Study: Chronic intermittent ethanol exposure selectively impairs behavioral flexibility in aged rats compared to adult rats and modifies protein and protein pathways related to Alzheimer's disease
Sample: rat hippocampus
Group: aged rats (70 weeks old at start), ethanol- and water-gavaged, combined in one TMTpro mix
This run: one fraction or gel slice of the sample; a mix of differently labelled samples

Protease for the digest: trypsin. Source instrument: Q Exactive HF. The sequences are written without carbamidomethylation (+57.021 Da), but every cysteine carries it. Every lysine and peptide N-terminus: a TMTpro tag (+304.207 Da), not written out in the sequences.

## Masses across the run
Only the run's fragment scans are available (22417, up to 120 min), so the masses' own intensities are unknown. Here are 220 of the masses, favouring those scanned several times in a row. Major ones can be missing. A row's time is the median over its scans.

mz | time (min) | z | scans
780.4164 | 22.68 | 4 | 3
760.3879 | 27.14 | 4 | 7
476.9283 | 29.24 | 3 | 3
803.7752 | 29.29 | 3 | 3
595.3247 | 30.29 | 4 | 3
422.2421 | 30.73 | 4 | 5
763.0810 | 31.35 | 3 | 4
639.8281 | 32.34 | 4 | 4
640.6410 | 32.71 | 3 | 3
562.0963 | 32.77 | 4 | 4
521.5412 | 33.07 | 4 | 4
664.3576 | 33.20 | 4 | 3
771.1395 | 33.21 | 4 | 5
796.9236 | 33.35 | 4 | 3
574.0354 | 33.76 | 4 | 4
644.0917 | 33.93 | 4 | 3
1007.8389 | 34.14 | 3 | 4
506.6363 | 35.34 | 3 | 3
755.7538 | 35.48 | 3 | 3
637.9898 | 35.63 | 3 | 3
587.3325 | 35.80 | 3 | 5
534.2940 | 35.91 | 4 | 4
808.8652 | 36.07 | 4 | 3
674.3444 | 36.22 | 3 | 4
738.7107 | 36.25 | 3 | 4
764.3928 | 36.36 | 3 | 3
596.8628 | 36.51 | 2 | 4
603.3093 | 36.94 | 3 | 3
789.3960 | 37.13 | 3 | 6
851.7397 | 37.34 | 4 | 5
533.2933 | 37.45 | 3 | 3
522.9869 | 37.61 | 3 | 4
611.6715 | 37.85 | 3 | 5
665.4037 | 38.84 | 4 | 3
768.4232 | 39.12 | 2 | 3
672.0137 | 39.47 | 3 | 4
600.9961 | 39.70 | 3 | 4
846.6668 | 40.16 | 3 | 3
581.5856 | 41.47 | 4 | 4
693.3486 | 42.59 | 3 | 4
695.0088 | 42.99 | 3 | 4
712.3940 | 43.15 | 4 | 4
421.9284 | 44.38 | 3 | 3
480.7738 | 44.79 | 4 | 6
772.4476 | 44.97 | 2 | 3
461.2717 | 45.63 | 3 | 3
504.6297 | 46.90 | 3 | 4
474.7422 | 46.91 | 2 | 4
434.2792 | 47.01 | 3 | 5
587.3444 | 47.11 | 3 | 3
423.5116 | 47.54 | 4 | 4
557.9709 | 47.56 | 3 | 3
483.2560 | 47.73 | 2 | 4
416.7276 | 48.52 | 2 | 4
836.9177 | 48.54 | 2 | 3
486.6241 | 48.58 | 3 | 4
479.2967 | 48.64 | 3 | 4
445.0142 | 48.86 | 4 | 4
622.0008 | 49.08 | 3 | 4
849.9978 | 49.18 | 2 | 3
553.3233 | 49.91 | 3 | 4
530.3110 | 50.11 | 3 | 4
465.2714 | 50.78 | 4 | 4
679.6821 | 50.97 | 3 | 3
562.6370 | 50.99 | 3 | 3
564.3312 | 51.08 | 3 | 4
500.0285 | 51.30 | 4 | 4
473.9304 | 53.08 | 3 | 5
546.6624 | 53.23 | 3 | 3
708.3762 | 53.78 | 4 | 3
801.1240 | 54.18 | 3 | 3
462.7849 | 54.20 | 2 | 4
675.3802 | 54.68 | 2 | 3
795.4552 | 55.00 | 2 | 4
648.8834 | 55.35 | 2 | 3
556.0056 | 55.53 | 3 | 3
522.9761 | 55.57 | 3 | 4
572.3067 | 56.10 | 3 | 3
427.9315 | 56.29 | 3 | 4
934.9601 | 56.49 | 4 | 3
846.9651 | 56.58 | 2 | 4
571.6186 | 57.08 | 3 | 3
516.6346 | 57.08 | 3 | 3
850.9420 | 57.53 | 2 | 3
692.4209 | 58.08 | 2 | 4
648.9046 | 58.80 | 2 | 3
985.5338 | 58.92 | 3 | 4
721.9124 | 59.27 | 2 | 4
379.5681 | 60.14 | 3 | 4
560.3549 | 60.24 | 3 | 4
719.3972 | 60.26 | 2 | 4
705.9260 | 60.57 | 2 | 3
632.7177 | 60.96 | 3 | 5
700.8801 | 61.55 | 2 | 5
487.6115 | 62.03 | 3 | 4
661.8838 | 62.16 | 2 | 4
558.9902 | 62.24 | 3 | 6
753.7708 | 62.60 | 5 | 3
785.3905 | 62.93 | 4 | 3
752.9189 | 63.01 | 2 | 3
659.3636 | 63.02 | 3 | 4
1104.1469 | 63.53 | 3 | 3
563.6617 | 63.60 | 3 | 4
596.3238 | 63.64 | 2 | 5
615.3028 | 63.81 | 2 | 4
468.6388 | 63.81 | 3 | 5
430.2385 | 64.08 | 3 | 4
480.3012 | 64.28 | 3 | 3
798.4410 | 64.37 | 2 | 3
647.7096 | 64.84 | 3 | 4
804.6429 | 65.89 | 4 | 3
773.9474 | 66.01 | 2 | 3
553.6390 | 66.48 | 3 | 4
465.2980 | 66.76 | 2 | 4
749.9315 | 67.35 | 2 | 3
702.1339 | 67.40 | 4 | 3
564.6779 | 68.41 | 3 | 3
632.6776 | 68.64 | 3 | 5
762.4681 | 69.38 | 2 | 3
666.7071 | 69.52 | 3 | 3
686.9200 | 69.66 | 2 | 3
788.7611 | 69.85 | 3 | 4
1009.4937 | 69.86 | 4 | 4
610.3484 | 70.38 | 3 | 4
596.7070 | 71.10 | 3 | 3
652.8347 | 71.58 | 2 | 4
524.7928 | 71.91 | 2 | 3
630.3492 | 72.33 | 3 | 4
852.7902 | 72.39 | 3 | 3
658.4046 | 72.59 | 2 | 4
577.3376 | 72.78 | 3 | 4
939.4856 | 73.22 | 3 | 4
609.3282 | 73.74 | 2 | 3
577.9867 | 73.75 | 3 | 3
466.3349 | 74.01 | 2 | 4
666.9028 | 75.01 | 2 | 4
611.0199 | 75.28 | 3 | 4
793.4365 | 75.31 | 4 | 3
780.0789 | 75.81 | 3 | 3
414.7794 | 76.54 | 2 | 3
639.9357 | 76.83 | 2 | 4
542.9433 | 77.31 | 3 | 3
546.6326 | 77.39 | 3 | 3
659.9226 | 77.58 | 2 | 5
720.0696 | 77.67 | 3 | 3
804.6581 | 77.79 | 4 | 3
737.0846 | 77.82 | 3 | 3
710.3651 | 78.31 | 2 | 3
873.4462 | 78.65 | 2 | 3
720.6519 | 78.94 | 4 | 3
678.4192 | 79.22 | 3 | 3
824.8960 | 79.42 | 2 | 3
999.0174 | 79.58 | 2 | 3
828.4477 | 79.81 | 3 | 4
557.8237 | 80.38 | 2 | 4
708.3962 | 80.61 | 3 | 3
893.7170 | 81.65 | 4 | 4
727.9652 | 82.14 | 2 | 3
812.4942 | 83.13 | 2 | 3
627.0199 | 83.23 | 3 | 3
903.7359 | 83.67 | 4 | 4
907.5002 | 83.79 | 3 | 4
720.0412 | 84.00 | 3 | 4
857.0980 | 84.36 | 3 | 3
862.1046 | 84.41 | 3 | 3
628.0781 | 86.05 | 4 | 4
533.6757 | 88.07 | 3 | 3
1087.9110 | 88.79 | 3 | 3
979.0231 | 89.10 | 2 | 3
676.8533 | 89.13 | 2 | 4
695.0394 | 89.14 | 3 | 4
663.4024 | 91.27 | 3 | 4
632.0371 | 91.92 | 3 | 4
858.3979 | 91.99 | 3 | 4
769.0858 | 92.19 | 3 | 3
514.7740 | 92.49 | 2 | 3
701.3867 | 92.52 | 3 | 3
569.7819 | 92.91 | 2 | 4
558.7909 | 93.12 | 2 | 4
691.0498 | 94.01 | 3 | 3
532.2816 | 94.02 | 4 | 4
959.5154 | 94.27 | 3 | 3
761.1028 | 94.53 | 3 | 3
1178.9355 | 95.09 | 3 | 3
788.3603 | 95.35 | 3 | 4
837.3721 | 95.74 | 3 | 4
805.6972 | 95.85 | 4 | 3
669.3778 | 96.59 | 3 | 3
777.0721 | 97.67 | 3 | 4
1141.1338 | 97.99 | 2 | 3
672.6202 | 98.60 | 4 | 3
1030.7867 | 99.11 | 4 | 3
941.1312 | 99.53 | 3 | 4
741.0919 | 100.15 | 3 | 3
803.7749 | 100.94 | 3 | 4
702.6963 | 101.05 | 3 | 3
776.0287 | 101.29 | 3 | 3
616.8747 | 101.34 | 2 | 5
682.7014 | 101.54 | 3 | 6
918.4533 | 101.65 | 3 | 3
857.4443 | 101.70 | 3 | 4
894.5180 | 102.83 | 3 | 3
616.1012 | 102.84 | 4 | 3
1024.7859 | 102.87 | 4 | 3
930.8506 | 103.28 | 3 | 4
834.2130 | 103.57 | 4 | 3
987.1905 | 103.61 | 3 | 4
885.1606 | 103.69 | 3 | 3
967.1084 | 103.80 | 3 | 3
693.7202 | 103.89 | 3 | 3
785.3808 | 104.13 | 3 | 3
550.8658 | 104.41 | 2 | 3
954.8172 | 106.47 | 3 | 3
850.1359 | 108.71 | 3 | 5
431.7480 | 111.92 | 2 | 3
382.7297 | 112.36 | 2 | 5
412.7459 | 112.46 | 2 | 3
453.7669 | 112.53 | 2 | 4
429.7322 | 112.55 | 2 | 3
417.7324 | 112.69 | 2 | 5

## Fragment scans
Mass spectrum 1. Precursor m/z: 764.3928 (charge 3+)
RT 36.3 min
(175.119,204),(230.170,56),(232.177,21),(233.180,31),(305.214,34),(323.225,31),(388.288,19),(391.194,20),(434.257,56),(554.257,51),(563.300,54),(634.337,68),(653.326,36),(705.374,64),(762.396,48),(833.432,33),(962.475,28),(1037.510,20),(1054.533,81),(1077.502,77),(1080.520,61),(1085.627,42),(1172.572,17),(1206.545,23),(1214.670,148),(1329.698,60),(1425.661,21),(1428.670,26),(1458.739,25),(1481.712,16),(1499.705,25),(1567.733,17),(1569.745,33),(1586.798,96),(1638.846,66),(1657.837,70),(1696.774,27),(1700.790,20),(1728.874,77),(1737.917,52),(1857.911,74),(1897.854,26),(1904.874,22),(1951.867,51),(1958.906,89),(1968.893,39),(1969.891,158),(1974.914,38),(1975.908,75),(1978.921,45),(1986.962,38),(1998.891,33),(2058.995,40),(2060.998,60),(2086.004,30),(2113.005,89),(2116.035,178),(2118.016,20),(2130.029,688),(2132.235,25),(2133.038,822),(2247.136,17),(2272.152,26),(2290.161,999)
Annotation: 175.119 [y1], 1214.670 [y7], 1586.798 [y11], 1728.874 [y13], 1077.502 [b8], 1857.911 [y14], 1657.837 [y12], 634.337 [b3], 1638.846 [b10], 705.374 [b4], 1329.698 [y8], 434.257 [b1], 563.300 [b2], 1737.917 [b11], 554.257 [y4], 762.396 [b5], 1085.627 [y6], 653.326 [y5], 305.214 [intact tag], 833.432 [b6], 962.475 [b7], 1458.739 [y9], 1206.545 [b9], 391.194 [y3]
Assignment: EEAAGAEDEKVYTDR
Est. probability: 99%

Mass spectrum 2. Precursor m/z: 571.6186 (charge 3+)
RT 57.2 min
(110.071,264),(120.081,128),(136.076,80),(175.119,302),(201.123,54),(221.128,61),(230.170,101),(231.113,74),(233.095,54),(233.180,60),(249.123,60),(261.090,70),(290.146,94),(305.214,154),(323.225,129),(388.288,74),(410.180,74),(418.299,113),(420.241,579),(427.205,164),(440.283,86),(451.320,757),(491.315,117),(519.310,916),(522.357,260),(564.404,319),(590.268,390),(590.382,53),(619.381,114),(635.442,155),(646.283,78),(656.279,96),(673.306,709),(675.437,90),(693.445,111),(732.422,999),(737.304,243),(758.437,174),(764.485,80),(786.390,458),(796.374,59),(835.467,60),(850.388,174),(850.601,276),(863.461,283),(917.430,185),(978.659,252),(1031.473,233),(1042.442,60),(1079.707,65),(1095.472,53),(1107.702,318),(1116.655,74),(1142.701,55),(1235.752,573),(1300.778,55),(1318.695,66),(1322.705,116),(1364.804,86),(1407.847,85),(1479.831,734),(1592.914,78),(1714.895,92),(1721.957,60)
Annotation: 732.422 [b4], 519.310 [b2], 673.306 [y5-CH4SO], 420.241 [b1], 786.390 [y6-CH4SO], 590.268 [y4], 175.119 [y1], 863.461 [b5], 110.071 [H immonium], 737.304 [y5], 1031.473 [y8-CH4SO], 917.430 [y7-CH4SO], 850.388 [y6], 427.205 [y3], 305.214 [intact tag], 491.315 [a2], 290.146 [y2], 136.076 [Y immonium], 410.180 [y3-NH3], 835.467 [a5], 1095.472 [y8], 590.382 [a3]
Assignment: DVVNMLM[+15.9949]YHDR
Est. probability: 99%

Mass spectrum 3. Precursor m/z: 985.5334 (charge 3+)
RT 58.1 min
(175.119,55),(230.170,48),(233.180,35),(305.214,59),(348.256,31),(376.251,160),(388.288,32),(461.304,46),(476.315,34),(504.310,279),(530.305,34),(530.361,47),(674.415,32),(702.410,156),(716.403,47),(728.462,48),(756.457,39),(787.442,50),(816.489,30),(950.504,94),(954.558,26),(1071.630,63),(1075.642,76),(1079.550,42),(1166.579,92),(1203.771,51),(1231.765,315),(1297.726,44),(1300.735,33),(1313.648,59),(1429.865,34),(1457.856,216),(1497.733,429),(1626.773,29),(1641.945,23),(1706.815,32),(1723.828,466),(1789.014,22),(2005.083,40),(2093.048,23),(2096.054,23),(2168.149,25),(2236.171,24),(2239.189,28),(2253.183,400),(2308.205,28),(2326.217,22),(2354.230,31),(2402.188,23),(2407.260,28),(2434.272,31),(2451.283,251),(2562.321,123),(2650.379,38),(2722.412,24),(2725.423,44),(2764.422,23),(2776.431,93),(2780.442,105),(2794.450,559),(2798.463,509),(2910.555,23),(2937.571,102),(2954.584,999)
Annotation: 2954.584 [prec], 1723.828 [y15], 1497.733 [y13], 2253.183 [y17], 1231.765 [b6], 504.310 [b2], 2451.283 [y19], 1457.856 [b8], 376.251 [b1], 702.410 [b4], 2562.321 [y20-NH3], 950.504 [y8], 1166.579 [y10], 1313.648 [y11], 305.214 [intact tag], 175.119 [y1], 1203.771 [a6], 787.442 [y7], 728.462 [int PTPK], 716.403 [y6], 530.361 [int PK], 1079.550 [y9], 2005.083 [b13], 756.457 [int PKPE], 476.315 [a2], 1429.865 [a8], 530.305 [y4], 674.415 [a4], 1706.815 [y15-NH3], 348.256 [a1], 2434.272 [y19-NH3], 2354.230 [y18], 1626.773 [y14], 2407.260 [b17-H2O], 2239.189 [b15], 2308.205 [b16-H2O], 954.558 [int PTPKPE], 2168.149 [b14], 2236.171 [y17-NH3], 1641.945 [b10], 2326.217 [b16], 1789.014 [b11]
Assignment: AQPTPKPEPSFSEYASVQVQR
Est. probability: 99%

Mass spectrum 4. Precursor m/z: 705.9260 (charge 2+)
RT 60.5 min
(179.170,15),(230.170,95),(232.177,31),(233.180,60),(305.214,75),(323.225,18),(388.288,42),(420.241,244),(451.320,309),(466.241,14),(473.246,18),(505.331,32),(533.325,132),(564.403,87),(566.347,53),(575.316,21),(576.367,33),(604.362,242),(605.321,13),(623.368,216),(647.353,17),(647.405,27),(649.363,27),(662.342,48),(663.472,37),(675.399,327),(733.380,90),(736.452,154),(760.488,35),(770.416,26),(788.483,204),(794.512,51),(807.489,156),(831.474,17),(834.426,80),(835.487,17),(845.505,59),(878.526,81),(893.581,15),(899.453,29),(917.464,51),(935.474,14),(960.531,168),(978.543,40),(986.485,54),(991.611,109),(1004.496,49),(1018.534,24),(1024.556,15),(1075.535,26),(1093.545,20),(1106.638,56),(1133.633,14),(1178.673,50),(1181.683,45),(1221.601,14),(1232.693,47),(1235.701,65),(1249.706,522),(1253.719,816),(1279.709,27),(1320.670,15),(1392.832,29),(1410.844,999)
Annotation: 1410.844 [prec], 675.399 [b4], 451.320 [y1], 420.241 [b1], 604.362 [b3], 623.368 [y3], 788.483 [b5], 960.531 [b7], 807.489 [y5], 736.452 [y4], 533.325 [b2], 991.611 [y7], 878.526 [y6], 305.214 [intact tag], 845.505 [b6], 566.347 [y2], 760.488 [a5], 576.367 [a3], 505.331 [a2], 647.405 [a4]
Assignment: DLAALGDK
Est. probability: 99%

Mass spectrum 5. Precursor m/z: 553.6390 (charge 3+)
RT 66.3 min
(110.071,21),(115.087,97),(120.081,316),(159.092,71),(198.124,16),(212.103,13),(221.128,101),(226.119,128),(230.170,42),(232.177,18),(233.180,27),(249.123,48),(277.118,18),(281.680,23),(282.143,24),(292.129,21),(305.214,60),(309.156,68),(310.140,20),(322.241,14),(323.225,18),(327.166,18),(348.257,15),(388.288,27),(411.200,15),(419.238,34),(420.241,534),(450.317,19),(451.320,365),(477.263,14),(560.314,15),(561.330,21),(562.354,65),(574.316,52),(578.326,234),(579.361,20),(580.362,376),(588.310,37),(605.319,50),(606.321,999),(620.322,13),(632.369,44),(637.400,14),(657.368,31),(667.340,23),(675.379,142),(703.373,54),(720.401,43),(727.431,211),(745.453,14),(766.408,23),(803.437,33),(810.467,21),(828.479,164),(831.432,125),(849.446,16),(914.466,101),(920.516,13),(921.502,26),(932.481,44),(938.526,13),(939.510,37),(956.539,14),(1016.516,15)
Annotation: 606.321 [b2], 420.241 [b1], 580.362 [y2], 451.320 [y1], 120.081 [F immonium], 578.326 [a2], 727.431 [y3], 828.479 [y4], 675.379 [a3], 226.119 [int PQ], 831.432 [b4], 914.466 [b5-H2O], 221.128 [int TF-CO], 159.092 [W immonium], 309.156 [int PQT-H2O], 562.354 [y2-H2O], 305.214 [intact tag], 703.373 [b3], 249.123 [int TF], 932.481 [b5], 939.510 [y5-NH3], 588.310 [b2-H2O], 803.437 [a4], 281.680 [y2-H2O(2+)], 810.467 [y4-H2O], 327.166 [int PQT], 277.118 [int FE], 198.124 [int PQ-CO], 956.539 [y5], 938.526 [y5-H2O]
Assignment: DWPQTFEK
Est. probability: 99%

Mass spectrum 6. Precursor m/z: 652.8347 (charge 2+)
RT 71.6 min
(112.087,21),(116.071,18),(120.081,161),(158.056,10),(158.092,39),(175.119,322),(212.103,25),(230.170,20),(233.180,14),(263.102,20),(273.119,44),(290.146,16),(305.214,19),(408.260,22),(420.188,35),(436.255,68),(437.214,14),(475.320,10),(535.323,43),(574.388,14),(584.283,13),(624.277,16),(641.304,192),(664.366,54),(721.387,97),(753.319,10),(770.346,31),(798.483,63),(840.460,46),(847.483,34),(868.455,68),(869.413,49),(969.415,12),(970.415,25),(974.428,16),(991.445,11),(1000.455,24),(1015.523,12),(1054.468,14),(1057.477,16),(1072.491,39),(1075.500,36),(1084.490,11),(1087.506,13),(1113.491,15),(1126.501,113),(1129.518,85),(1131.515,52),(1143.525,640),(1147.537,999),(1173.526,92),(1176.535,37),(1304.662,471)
Annotation: 1304.662 [prec], 175.119 [y1], 641.304 [y5], 120.081 [F immonium], 721.387 [b4], 436.255 [b1], 868.455 [b5], 664.366 [b3], 869.413 [y7], 840.460 [a5], 273.119 [y2-NH3], 535.323 [b2], 158.092 [y1-NH3], 420.188 [y3-NH3], 770.346 [y6], 408.260 [a1], 112.087 [R-NH3 immonium], 305.214 [intact tag], 624.277 [y5-NH3], 290.146 [y2], 437.214 [y3], 584.283 [y4], 1015.523 [b6], 753.319 [y6-NH3]
Assignment: MVEGFFDR
Est. probability: 99%

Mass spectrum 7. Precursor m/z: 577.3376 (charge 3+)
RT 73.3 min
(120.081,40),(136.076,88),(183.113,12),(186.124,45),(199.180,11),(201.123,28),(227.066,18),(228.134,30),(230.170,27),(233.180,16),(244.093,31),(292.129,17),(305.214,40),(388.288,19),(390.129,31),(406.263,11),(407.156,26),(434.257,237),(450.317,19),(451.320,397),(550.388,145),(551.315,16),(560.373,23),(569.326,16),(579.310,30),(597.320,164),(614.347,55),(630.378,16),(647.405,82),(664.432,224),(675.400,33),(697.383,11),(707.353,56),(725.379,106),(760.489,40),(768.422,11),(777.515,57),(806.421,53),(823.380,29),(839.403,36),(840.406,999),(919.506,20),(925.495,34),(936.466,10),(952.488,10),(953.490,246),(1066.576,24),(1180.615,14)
Annotation: 840.406 [b4], 451.320 [y1], 953.490 [b5], 434.257 [b1], 664.432 [y3], 597.320 [b2], 550.388 [y2], 725.379 [b3], 136.076 [Y immonium], 647.405 [y3-NH3], 777.515 [y4], 760.489 [y4-NH3], 305.214 [intact tag], 925.495 [a5], 244.093 [int QD], 579.310 [b2-H2O], 228.134 [int LN], 823.380 [b4-NH3], 407.156 [int YQD], 1066.576 [b6], 292.129 [int YQ], 569.326 [a2], 1180.615 [b7], 406.263 [a1], 697.383 [a3], 936.466 [b5-NH3]
Assignment: EYQDLLNVK
Est. probability: 99%

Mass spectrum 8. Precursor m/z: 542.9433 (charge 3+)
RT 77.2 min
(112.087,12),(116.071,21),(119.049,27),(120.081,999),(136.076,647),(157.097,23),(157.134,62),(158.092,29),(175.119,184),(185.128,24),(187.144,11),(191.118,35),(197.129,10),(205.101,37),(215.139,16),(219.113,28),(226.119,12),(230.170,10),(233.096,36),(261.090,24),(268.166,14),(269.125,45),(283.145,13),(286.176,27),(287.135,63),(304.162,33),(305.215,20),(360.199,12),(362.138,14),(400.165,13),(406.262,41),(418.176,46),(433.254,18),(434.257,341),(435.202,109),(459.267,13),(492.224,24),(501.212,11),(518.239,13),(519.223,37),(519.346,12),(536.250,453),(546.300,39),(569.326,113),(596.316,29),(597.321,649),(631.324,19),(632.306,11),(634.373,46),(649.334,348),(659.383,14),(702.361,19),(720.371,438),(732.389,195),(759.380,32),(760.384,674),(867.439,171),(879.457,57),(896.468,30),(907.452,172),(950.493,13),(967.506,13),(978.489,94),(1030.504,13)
Annotation: 120.081 [F immonium], 760.384 [b3], 597.321 [b2], 136.076 [Y immonium], 536.250 [y4], 720.371 [y6], 649.334 [y5], 434.257 [b1], 732.389 [a3], 175.119 [y1], 907.452 [b4], 867.439 [y7], 569.326 [a2], 435.202 [y3], 978.489 [b5], 287.135 [y2-NH3], 157.134 [int AI-CO], 879.457 [a4], 418.176 [y3-NH3], 406.262 [a1], 519.223 [y4-NH3], 205.101 [int TM-CO], 233.096 [int TM], 191.118 [int FA-CO], 304.162 [y2], 158.092 [y1-NH3], 219.113 [int FA], 286.176 [int AIT], 261.090 [int ME], 185.128 [int AI], 305.215 [intact tag], 702.361 [y6-H2O], 631.324 [y5-H2O], 215.139 [int IT], 268.166 [int AIT-H2O], 362.138 [int TME], 518.239 [y4-H2O], 950.493 [a5], 1030.504 [y8], 112.087 [R-NH3 immonium], 632.306 [y5-NH3], 187.144 [int IT-CO], 197.129 [int IT-H2O]
Assignment: EYYFAITMER
Est. probability: 99%

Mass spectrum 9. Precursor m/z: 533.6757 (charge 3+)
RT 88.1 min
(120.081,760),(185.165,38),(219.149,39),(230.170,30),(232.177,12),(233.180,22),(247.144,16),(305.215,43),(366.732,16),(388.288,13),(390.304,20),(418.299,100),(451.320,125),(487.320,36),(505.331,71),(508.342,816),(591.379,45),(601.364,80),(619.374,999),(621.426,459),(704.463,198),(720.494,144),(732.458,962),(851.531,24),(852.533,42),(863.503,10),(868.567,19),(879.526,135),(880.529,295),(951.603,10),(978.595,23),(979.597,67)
Annotation: 619.374 [b3], 732.458 [b4], 508.342 [y2], 120.081 [F immonium], 621.426 [y3], 704.463 [a4], 720.494 [y4], 879.526 [b5], 451.320 [y1], 418.299 [b1], 601.364 [b3-H2O], 505.331 [b2], 591.379 [a3], 305.215 [intact tag], 219.149 [int FV-CO], 487.320 [b2-H2O], 851.531 [a5], 978.595 [b6], 390.304 [a1], 247.144 [int FV]
Assignment: LSNIFVIGK
Est. probability: 99%

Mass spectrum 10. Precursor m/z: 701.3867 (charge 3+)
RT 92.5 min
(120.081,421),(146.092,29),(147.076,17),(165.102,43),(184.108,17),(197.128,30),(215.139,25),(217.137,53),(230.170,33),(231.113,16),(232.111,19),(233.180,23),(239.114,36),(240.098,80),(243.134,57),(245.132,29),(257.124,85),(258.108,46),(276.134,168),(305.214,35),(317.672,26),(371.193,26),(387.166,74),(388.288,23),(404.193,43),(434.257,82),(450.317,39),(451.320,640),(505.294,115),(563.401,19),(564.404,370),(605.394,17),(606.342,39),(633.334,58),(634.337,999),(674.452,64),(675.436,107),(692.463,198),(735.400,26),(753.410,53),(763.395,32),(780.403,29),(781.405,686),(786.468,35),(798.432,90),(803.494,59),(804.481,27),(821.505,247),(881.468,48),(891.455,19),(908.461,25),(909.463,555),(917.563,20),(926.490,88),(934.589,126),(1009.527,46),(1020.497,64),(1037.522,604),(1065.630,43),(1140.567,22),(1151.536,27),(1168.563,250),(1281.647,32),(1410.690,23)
Annotation: 634.337 [b3], 781.405 [b4], 451.320 [y1], 1037.522 [b6], 909.463 [b5], 120.081 [F immonium], 564.404 [y2], 1168.563 [b7], 821.505 [y4], 692.463 [y3], 276.134 [int FQ], 934.589 [y5], 505.294 [b2], 675.436 [y3-NH3], 257.124 [int QQ], 434.257 [b1], 240.098 [int EQ-H2O], 1020.497 [b6-NH3], 674.452 [y3-H2O], 803.494 [y4-H2O], 243.134 [int LE], 217.137 [int ML-CO], 753.410 [a4], 881.468 [a5], 258.108 [int EQ], 1009.527 [a6], 1065.630 [y6], 404.193 [int FQQ], 606.342 [a3], 305.214 [intact tag], 763.395 [b4-H2O], 1281.647 [b8], 245.132 [int ML], 1151.536 [b7-NH3], 804.481 [y4-NH3], 371.193 [int LEQ], 215.139 [int LE-CO], 1410.690 [b9], 1140.567 [a7], 917.563 [y5-NH3], 891.455 [b5-H2O]
Assignment: EAEFQQMLEQLK
Est. probability: 99%

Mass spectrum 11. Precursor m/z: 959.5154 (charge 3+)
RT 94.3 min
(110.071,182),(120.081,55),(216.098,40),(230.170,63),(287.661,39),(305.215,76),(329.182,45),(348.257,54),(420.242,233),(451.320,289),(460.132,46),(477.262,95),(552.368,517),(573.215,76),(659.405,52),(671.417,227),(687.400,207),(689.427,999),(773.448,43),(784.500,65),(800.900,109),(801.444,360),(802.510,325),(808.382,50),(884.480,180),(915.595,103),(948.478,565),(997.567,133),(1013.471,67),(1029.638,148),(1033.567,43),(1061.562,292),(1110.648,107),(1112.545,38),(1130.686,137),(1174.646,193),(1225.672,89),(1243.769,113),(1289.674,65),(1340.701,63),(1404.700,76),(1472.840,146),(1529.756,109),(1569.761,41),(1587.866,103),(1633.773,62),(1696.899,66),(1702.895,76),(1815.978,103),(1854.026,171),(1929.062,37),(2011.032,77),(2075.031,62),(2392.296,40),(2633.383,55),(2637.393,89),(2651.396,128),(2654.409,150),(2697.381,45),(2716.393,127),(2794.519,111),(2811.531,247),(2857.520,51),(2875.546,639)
Annotation: 689.427 [y3], 948.478 [b6], 552.368 [y2], 801.444 [b5], 802.510 [y4], 1061.562 [b7], 451.320 [y1], 420.242 [b1], 671.417 [y3-H2O], 687.400 [b4], 1174.646 [b8], 110.071 [H immonium], 884.480 [b6-CH4SO], 1029.638 [y6], 1472.840 [y11], 1130.686 [y7], 997.567 [b7-CH4SO], 1243.769 [y8], 1110.648 [b8-CH4SO], 915.595 [y5], 1587.866 [y12], 1815.978 [y14], 477.262 [b2], 1225.672 [b9-CH4SO], 2011.032 [b17-CH4SO], 305.215 [intact tag], 1404.700 [b10], 1702.895 [y13], 1289.674 [b9], 784.500 [y4-H2O], 1340.701 [b10-CH4SO], 2075.031 [b17], 1633.773 [b13], 659.405 [a4], 329.182 [int LTN], 773.448 [a5], 1033.567 [a7], 216.098 [int TN], 1929.062 [y15]
Assignment: DGPLNM[+15.9949]ILDDGGDLTNLIHTK
Est. probability: 99%

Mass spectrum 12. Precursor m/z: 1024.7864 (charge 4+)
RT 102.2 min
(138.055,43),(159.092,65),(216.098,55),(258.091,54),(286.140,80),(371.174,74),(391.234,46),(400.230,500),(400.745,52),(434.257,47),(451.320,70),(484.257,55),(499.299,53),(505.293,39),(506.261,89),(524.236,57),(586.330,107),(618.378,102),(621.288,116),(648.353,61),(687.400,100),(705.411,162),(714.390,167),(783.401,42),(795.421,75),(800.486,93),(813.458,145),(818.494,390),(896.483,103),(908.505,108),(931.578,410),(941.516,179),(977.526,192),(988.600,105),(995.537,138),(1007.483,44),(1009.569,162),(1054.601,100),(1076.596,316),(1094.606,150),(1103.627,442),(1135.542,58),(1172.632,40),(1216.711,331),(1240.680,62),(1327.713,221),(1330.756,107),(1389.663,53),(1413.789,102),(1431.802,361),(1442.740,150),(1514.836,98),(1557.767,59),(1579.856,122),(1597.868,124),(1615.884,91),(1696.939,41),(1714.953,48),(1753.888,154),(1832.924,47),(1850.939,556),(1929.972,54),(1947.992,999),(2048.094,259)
Annotation: 1947.992 [y18], 1850.939 [y17], 400.230 [y4], 1103.627 [b8], 931.578 [b6], 818.494 [b5], 1431.802 [b11], 1216.711 [b9], 1327.713 [y12], 941.516 [y9], 714.390 [y7], 705.411 [b4], 1753.888 [y16], 1442.740 [y13], 813.458 [y8], 621.288 [int PPPVDD], 1330.756 [b10], 586.330 [y6], 988.600 [b7], 1413.789 [b11-H2O], 618.378 [b3], 1054.601 [y10], 687.400 [b4-H2O], 1514.836 [b12-H2O], 800.486 [b5-H2O], 1615.884 [b13-H2O], 506.261 [int PPPVD], 286.140 [int IGD], 159.092 [W immonium], 1240.680 [y11], 1557.767 [y14], 524.236 [int PPVDD], 216.098 [int NT], 1929.972 [y18-H2O], 499.299 [y5], 1714.953 [b14-H2O], 434.257 [b1], 1832.924 [y17-H2O], 391.234 [int PPPV], 505.293 [b2]
Assignment: EALSIIGDINTTTVSTPMPPPVDDSWLQVQSVPAGR
Est. probability: 99%

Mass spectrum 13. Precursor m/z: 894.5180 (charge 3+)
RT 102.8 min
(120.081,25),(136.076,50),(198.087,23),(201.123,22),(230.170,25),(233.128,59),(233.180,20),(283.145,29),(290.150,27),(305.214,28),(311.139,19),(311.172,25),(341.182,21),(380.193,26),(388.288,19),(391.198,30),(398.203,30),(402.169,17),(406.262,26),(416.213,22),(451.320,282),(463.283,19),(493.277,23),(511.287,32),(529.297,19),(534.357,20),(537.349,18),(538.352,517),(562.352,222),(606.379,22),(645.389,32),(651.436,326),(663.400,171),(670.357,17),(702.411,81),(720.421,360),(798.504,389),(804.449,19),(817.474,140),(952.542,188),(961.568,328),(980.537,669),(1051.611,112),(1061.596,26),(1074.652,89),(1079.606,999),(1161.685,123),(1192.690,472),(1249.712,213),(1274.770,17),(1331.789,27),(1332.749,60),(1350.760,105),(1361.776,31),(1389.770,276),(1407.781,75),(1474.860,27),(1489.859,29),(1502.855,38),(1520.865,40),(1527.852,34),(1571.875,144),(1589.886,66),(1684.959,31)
Annotation: 1079.606 [b8], 980.537 [b7], 538.352 [y2], 1192.690 [b9], 798.504 [y4], 720.421 [b5], 961.568 [y5], 651.436 [y3], 451.320 [y1], 1389.770 [b12-H2O], 562.352 [b3], 1249.712 [b10], 952.542 [a7], 663.400 [b4], 817.474 [b6], 1161.685 [y7], 1051.611 [a8], 1350.760 [b11], 1074.652 [y6], 702.411 [b5-H2O], 1407.781 [b12], 1589.886 [b14-H2O], 1332.749 [b11-H2O], 136.076 [Y immonium], 1520.865 [b13], 1502.855 [b13-H2O], 645.389 [b4-H2O], 283.145 [int YF-CO], 1489.859 [y11], 305.214 [intact tag], 1331.789 [y9], 1061.596 [b8-H2O], 406.262 [b1], 120.081 [F immonium], 201.123 [int VT], 534.357 [a3], 311.139 [int YF], 463.283 [b2], 1274.770 [y8]
Assignment: TGVTGPYVLGTGLSLYFLSK
Est. probability: 99%

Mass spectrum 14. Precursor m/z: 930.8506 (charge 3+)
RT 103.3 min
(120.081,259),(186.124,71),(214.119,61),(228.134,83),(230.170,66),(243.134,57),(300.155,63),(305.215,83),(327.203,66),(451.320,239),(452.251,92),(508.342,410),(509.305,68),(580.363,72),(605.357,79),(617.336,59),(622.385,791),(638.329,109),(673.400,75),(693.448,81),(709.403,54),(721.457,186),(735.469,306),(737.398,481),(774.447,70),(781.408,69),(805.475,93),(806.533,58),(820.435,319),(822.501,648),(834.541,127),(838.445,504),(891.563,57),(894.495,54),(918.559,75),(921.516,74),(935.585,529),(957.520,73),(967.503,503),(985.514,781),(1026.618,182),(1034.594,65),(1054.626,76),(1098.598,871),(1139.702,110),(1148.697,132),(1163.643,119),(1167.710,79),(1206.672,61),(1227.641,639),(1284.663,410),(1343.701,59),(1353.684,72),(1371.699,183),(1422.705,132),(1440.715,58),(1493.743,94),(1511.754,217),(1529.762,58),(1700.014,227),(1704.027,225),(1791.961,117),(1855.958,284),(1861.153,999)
Annotation: 1098.598 [b6], 622.385 [y3], 985.514 [b5], 822.501 [y5], 1227.641 [b7], 935.585 [y6], 838.445 [b4], 967.503 [b5-H2O], 737.398 [b3], 508.342 [y2], 1284.663 [b8], 820.435 [b4-H2O], 735.469 [y4], 1855.958 [b14], 120.081 [F immonium], 451.320 [y1], 1511.754 [b11-H2O], 1371.699 [b9], 1148.697 [y8], 1163.643 [b7-CH4SO], 1791.961 [b14-CH4SO], 638.329 [b2], 805.475 [y5-NH3], 452.251 [b1], 228.134 [int LN], 305.215 [intact tag], 605.357 [y3-NH3], 918.559 [y6-NH3], 673.400 [b3-CH4SO], 921.516 [b5-CH4SO], 957.520 [a5], 1353.684 [b9-H2O], 186.124 [int NV-CO], 774.447 [b4-CH4SO], 327.203 [int LNV], 1034.594 [b6-CH4SO], 300.155 [int LEG], 214.119 [int NV], 1343.701 [a9], 1529.762 [b11], 1440.715 [b10-H2O], 243.134 [int LE], 709.403 [a3]
Assignment: M[+15.9949]WVTFLEGSSALNVLSLNGK
Est. probability: 99%

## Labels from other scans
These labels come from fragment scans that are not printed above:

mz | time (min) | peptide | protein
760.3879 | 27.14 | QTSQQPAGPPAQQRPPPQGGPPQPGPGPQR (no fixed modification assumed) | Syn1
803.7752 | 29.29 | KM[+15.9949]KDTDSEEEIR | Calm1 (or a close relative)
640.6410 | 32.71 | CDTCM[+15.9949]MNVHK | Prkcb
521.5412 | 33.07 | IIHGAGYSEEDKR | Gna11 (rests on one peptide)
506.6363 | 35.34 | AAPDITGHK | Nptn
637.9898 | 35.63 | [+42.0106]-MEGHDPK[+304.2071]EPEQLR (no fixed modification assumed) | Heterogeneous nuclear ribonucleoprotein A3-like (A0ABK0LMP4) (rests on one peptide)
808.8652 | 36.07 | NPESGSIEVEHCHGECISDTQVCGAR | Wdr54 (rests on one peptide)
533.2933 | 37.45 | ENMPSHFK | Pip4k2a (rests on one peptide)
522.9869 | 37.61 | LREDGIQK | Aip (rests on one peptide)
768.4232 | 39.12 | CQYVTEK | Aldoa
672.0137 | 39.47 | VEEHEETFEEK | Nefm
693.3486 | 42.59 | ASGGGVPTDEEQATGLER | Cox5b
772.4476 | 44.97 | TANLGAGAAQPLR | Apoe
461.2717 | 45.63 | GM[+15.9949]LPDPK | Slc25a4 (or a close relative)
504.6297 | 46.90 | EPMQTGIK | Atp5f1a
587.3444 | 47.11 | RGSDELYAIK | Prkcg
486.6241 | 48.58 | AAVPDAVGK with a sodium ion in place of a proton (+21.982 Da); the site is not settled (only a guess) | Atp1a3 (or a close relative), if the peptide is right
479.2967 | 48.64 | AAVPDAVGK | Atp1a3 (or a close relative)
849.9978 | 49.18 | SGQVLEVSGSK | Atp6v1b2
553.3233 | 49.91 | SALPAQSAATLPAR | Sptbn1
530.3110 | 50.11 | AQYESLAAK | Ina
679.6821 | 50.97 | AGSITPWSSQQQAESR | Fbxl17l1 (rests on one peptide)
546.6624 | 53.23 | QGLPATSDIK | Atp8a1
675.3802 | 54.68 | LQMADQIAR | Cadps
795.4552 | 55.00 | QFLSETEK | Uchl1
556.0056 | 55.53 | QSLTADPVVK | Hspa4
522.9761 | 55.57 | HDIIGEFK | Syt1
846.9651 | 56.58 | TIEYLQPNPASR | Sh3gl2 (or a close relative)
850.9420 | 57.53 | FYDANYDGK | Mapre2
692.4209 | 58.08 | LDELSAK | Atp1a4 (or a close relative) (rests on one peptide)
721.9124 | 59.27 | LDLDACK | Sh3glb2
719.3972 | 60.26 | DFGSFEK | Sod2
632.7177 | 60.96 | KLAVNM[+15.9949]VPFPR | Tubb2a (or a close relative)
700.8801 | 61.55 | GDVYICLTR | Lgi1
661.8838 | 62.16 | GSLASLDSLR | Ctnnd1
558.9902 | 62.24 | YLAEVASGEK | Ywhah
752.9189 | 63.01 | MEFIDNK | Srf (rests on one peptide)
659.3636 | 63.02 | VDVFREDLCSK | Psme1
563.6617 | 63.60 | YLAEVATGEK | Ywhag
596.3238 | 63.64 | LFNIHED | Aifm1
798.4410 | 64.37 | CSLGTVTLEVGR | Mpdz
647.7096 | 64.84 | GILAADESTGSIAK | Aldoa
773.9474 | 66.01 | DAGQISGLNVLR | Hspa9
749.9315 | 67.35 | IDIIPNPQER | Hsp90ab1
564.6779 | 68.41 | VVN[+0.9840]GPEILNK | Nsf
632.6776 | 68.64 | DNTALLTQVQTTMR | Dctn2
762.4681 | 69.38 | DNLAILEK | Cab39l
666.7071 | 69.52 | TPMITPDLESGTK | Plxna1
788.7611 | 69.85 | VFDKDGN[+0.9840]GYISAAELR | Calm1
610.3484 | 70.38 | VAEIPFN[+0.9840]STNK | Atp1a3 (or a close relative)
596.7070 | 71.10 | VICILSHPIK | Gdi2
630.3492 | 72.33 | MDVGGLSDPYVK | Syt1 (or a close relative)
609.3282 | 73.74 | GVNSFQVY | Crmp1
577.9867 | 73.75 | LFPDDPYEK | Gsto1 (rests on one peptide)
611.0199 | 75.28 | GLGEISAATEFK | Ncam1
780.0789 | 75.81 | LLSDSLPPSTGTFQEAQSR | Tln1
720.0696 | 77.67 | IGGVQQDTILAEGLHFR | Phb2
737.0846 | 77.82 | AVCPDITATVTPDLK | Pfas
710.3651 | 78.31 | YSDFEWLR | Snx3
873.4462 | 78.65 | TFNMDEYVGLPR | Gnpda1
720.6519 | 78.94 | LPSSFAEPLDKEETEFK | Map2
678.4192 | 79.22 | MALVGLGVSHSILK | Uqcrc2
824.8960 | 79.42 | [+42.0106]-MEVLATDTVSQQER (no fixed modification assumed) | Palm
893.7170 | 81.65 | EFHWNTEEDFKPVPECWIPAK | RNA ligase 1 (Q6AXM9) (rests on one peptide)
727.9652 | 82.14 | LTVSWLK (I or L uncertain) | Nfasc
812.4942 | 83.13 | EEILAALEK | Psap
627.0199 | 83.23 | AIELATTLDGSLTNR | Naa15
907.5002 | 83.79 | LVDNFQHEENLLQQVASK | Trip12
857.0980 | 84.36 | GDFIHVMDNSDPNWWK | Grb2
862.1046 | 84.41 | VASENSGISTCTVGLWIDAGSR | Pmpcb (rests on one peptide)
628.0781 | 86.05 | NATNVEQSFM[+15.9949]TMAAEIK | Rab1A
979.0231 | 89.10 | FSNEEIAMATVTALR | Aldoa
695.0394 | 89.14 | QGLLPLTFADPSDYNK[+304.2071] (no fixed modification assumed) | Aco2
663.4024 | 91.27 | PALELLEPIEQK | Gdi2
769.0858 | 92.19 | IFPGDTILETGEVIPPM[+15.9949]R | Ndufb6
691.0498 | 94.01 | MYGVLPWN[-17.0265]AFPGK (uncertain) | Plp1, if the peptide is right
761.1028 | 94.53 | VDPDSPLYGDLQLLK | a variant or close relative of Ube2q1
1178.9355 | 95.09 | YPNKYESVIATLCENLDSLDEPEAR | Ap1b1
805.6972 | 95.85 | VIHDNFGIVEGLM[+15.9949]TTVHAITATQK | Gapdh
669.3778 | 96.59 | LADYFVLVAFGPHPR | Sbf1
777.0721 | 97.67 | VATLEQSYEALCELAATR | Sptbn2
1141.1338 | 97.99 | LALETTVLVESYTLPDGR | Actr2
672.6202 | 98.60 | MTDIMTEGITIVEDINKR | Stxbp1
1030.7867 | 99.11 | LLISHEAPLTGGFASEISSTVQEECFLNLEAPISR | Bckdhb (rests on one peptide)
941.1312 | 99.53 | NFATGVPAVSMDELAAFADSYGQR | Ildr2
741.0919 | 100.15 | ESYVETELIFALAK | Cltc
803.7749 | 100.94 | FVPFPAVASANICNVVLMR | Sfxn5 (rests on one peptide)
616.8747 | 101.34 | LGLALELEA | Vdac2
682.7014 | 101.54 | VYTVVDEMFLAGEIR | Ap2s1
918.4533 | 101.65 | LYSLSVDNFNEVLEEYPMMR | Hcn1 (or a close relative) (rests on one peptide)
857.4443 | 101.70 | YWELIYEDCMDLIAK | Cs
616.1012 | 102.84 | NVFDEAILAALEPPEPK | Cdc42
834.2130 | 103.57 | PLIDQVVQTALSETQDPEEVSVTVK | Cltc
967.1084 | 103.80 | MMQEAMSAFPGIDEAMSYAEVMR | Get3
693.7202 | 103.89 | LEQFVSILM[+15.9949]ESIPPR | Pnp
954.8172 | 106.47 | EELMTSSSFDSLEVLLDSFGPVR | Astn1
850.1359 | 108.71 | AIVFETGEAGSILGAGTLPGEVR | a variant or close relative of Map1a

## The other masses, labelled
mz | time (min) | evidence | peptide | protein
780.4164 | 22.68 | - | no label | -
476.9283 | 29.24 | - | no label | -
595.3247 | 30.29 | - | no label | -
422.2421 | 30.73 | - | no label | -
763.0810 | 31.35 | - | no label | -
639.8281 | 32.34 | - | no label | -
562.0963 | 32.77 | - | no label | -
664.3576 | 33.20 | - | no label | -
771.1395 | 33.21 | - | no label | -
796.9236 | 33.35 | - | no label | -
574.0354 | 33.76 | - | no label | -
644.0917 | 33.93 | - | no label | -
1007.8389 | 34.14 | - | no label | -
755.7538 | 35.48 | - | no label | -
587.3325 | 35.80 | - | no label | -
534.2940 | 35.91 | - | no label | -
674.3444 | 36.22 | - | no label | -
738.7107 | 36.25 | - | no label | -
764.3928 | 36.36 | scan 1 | EEAAGAEDEKVYTDR | Camsap2
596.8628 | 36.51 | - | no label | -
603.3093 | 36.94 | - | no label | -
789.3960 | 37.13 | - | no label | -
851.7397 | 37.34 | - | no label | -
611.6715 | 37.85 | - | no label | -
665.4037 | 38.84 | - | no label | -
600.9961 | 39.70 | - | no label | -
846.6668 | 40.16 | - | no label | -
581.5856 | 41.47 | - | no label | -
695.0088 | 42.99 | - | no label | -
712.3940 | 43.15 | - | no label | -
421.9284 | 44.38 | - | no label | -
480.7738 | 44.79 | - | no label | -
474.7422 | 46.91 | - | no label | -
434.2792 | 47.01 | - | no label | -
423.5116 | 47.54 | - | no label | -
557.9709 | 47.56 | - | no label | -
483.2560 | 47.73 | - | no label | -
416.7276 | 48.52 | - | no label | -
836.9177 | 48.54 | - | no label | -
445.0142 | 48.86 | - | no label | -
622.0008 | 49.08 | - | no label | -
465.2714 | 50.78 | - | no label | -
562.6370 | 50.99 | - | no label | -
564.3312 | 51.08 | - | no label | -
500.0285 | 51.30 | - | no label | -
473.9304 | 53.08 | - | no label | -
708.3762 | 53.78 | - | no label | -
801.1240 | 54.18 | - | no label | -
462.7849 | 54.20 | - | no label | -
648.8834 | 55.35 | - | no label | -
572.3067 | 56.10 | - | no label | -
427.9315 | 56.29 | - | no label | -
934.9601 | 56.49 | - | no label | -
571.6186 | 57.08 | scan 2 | DVVNMLM[+15.9949]YHDR | Pygb
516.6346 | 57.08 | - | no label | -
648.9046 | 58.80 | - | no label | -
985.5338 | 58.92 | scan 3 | AQPTPKPEPSFSEYASVQVQR | Sirpa
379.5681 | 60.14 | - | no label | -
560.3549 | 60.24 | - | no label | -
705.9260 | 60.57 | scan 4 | DLAALGDK | Sptan1
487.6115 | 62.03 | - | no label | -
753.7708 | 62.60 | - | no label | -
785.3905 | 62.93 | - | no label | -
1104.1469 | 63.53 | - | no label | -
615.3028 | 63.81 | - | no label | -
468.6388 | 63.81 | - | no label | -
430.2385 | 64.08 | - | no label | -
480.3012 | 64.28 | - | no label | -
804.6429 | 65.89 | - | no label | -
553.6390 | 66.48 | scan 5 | DWPQTFEK | Trappc9
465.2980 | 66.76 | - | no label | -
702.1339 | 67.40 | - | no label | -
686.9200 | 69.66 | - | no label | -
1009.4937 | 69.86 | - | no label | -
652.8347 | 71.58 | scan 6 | MVEGFFDR | Glud1
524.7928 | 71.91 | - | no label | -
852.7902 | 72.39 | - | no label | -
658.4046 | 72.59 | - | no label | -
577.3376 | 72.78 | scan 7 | EYQDLLNVK | Nefh (or a close relative)
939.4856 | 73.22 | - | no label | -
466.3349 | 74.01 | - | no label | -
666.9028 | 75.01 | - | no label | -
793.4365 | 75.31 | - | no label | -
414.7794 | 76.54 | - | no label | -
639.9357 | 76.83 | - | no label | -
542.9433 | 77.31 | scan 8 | EYYFAITMER | Sucla2
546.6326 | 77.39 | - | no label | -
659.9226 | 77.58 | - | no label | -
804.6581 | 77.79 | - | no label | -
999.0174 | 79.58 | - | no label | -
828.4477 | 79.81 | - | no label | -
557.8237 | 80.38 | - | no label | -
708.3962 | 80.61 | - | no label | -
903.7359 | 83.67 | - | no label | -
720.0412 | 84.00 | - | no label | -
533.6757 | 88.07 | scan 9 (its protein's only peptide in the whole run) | LSNIFVIGK | Rps4x (rests on one peptide)
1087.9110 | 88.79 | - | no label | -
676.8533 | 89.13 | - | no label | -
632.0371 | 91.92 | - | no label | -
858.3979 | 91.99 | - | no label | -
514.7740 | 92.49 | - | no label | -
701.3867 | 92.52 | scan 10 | EAEFQQMLEQLK | Scn2a (or a close relative)
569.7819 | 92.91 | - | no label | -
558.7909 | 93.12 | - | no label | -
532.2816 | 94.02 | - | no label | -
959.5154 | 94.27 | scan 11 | DGPLNM[+15.9949]ILDDGGDLTNLIHTK | Ahcy
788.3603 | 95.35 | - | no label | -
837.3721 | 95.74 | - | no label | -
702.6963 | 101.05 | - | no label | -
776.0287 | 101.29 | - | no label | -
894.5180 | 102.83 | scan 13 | TGVTGPYVLGTGLSLYFLSK | Atp5pb
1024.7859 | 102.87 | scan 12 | EALSIIGDINTTTVSTPMPPPVDDSWLQVQSVPAGR | Dnm1
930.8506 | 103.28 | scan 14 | M[+15.9949]WVTFLEGSSALNVLSLNGK | Synj1
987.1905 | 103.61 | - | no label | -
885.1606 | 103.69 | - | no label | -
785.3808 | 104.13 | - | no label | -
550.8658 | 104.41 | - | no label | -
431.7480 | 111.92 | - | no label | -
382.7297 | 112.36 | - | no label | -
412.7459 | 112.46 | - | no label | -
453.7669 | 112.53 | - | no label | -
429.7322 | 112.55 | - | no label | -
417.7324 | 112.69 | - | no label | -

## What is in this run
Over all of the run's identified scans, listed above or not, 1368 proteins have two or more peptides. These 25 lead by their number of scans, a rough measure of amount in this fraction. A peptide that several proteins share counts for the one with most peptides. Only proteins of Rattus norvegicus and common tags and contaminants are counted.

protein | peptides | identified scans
Glyceraldehyde-3-phosphate dehydrogenase (Gapdh, P04797) | 18 | 56
Fructose-bisphosphate aldolase A (Aldoa, P05065) | 11 | 55
Myelin proteolipid protein (Plp1, P60203) | 9 | 55
Sodium/potassium-transporting ATPase subunit alpha-3 (Atp1a3, P06687) | 27 | 52
Actin, cytoplasmic 1 (Actb, P60711) (or a close relative) | 15 | 51
Spectrin alpha chain, non-erythrocytic 1 (Sptan1, P16086) | 29 | 46
Tubulin beta-2A chain (Tubb2a, P85108) | 24 | 45
Synaptophysin (Syp, P07825) | 6 | 45
ATP synthase F(1) complex catalytic subunit beta, mitochondrial (Atp5f1b, P10719) | 13 | 41
Spectrin beta chain (Sptbn1, A6JQC5) | 26 | 39
Cytoplasmic dynein 1 heavy chain 1 (Dync1h1, P38650) | 25 | 38
Clathrin heavy chain 1 (Cltc, P11442) | 24 | 37
Tubulin alpha-1A chain (Tuba1a, P68370) (or a close relative) | 24 | 35
Dynamin-1 (Dnm1, P21575) | 13 | 33
Heat shock protein HSP 90-alpha (Hsp90aa1, P82995) | 13 | 30
ATP synthase F(1) complex subunit alpha, mitochondrial (Atp5f1a, P15999) | 16 | 28
Microtubule-associated protein 2 (Map2, P15146) | 18 | 26
Synapsin-1 (Syn1, P09951) | 12 | 26
Neurofilament heavy polypeptide (Nefh, P16884) | 11 | 26
Contactin-1 (Cntn1, Q63198) | 12 | 24
Dihydropyrimidinase-related protein 2 (Dpysl2, P47942) | 11 | 24
Heat shock cognate 71 kDa protein (Hspa8, P63018) | 18 | 23
Microtubule-associated protein 1A (Map1a, P34926) | 15 | 23
Calcium/calmodulin-dependent protein kinase type II subunit alpha (Camk2a, P11275) | 15 | 23
Hexokinase-1 (Hk1, P05708) | 15 | 23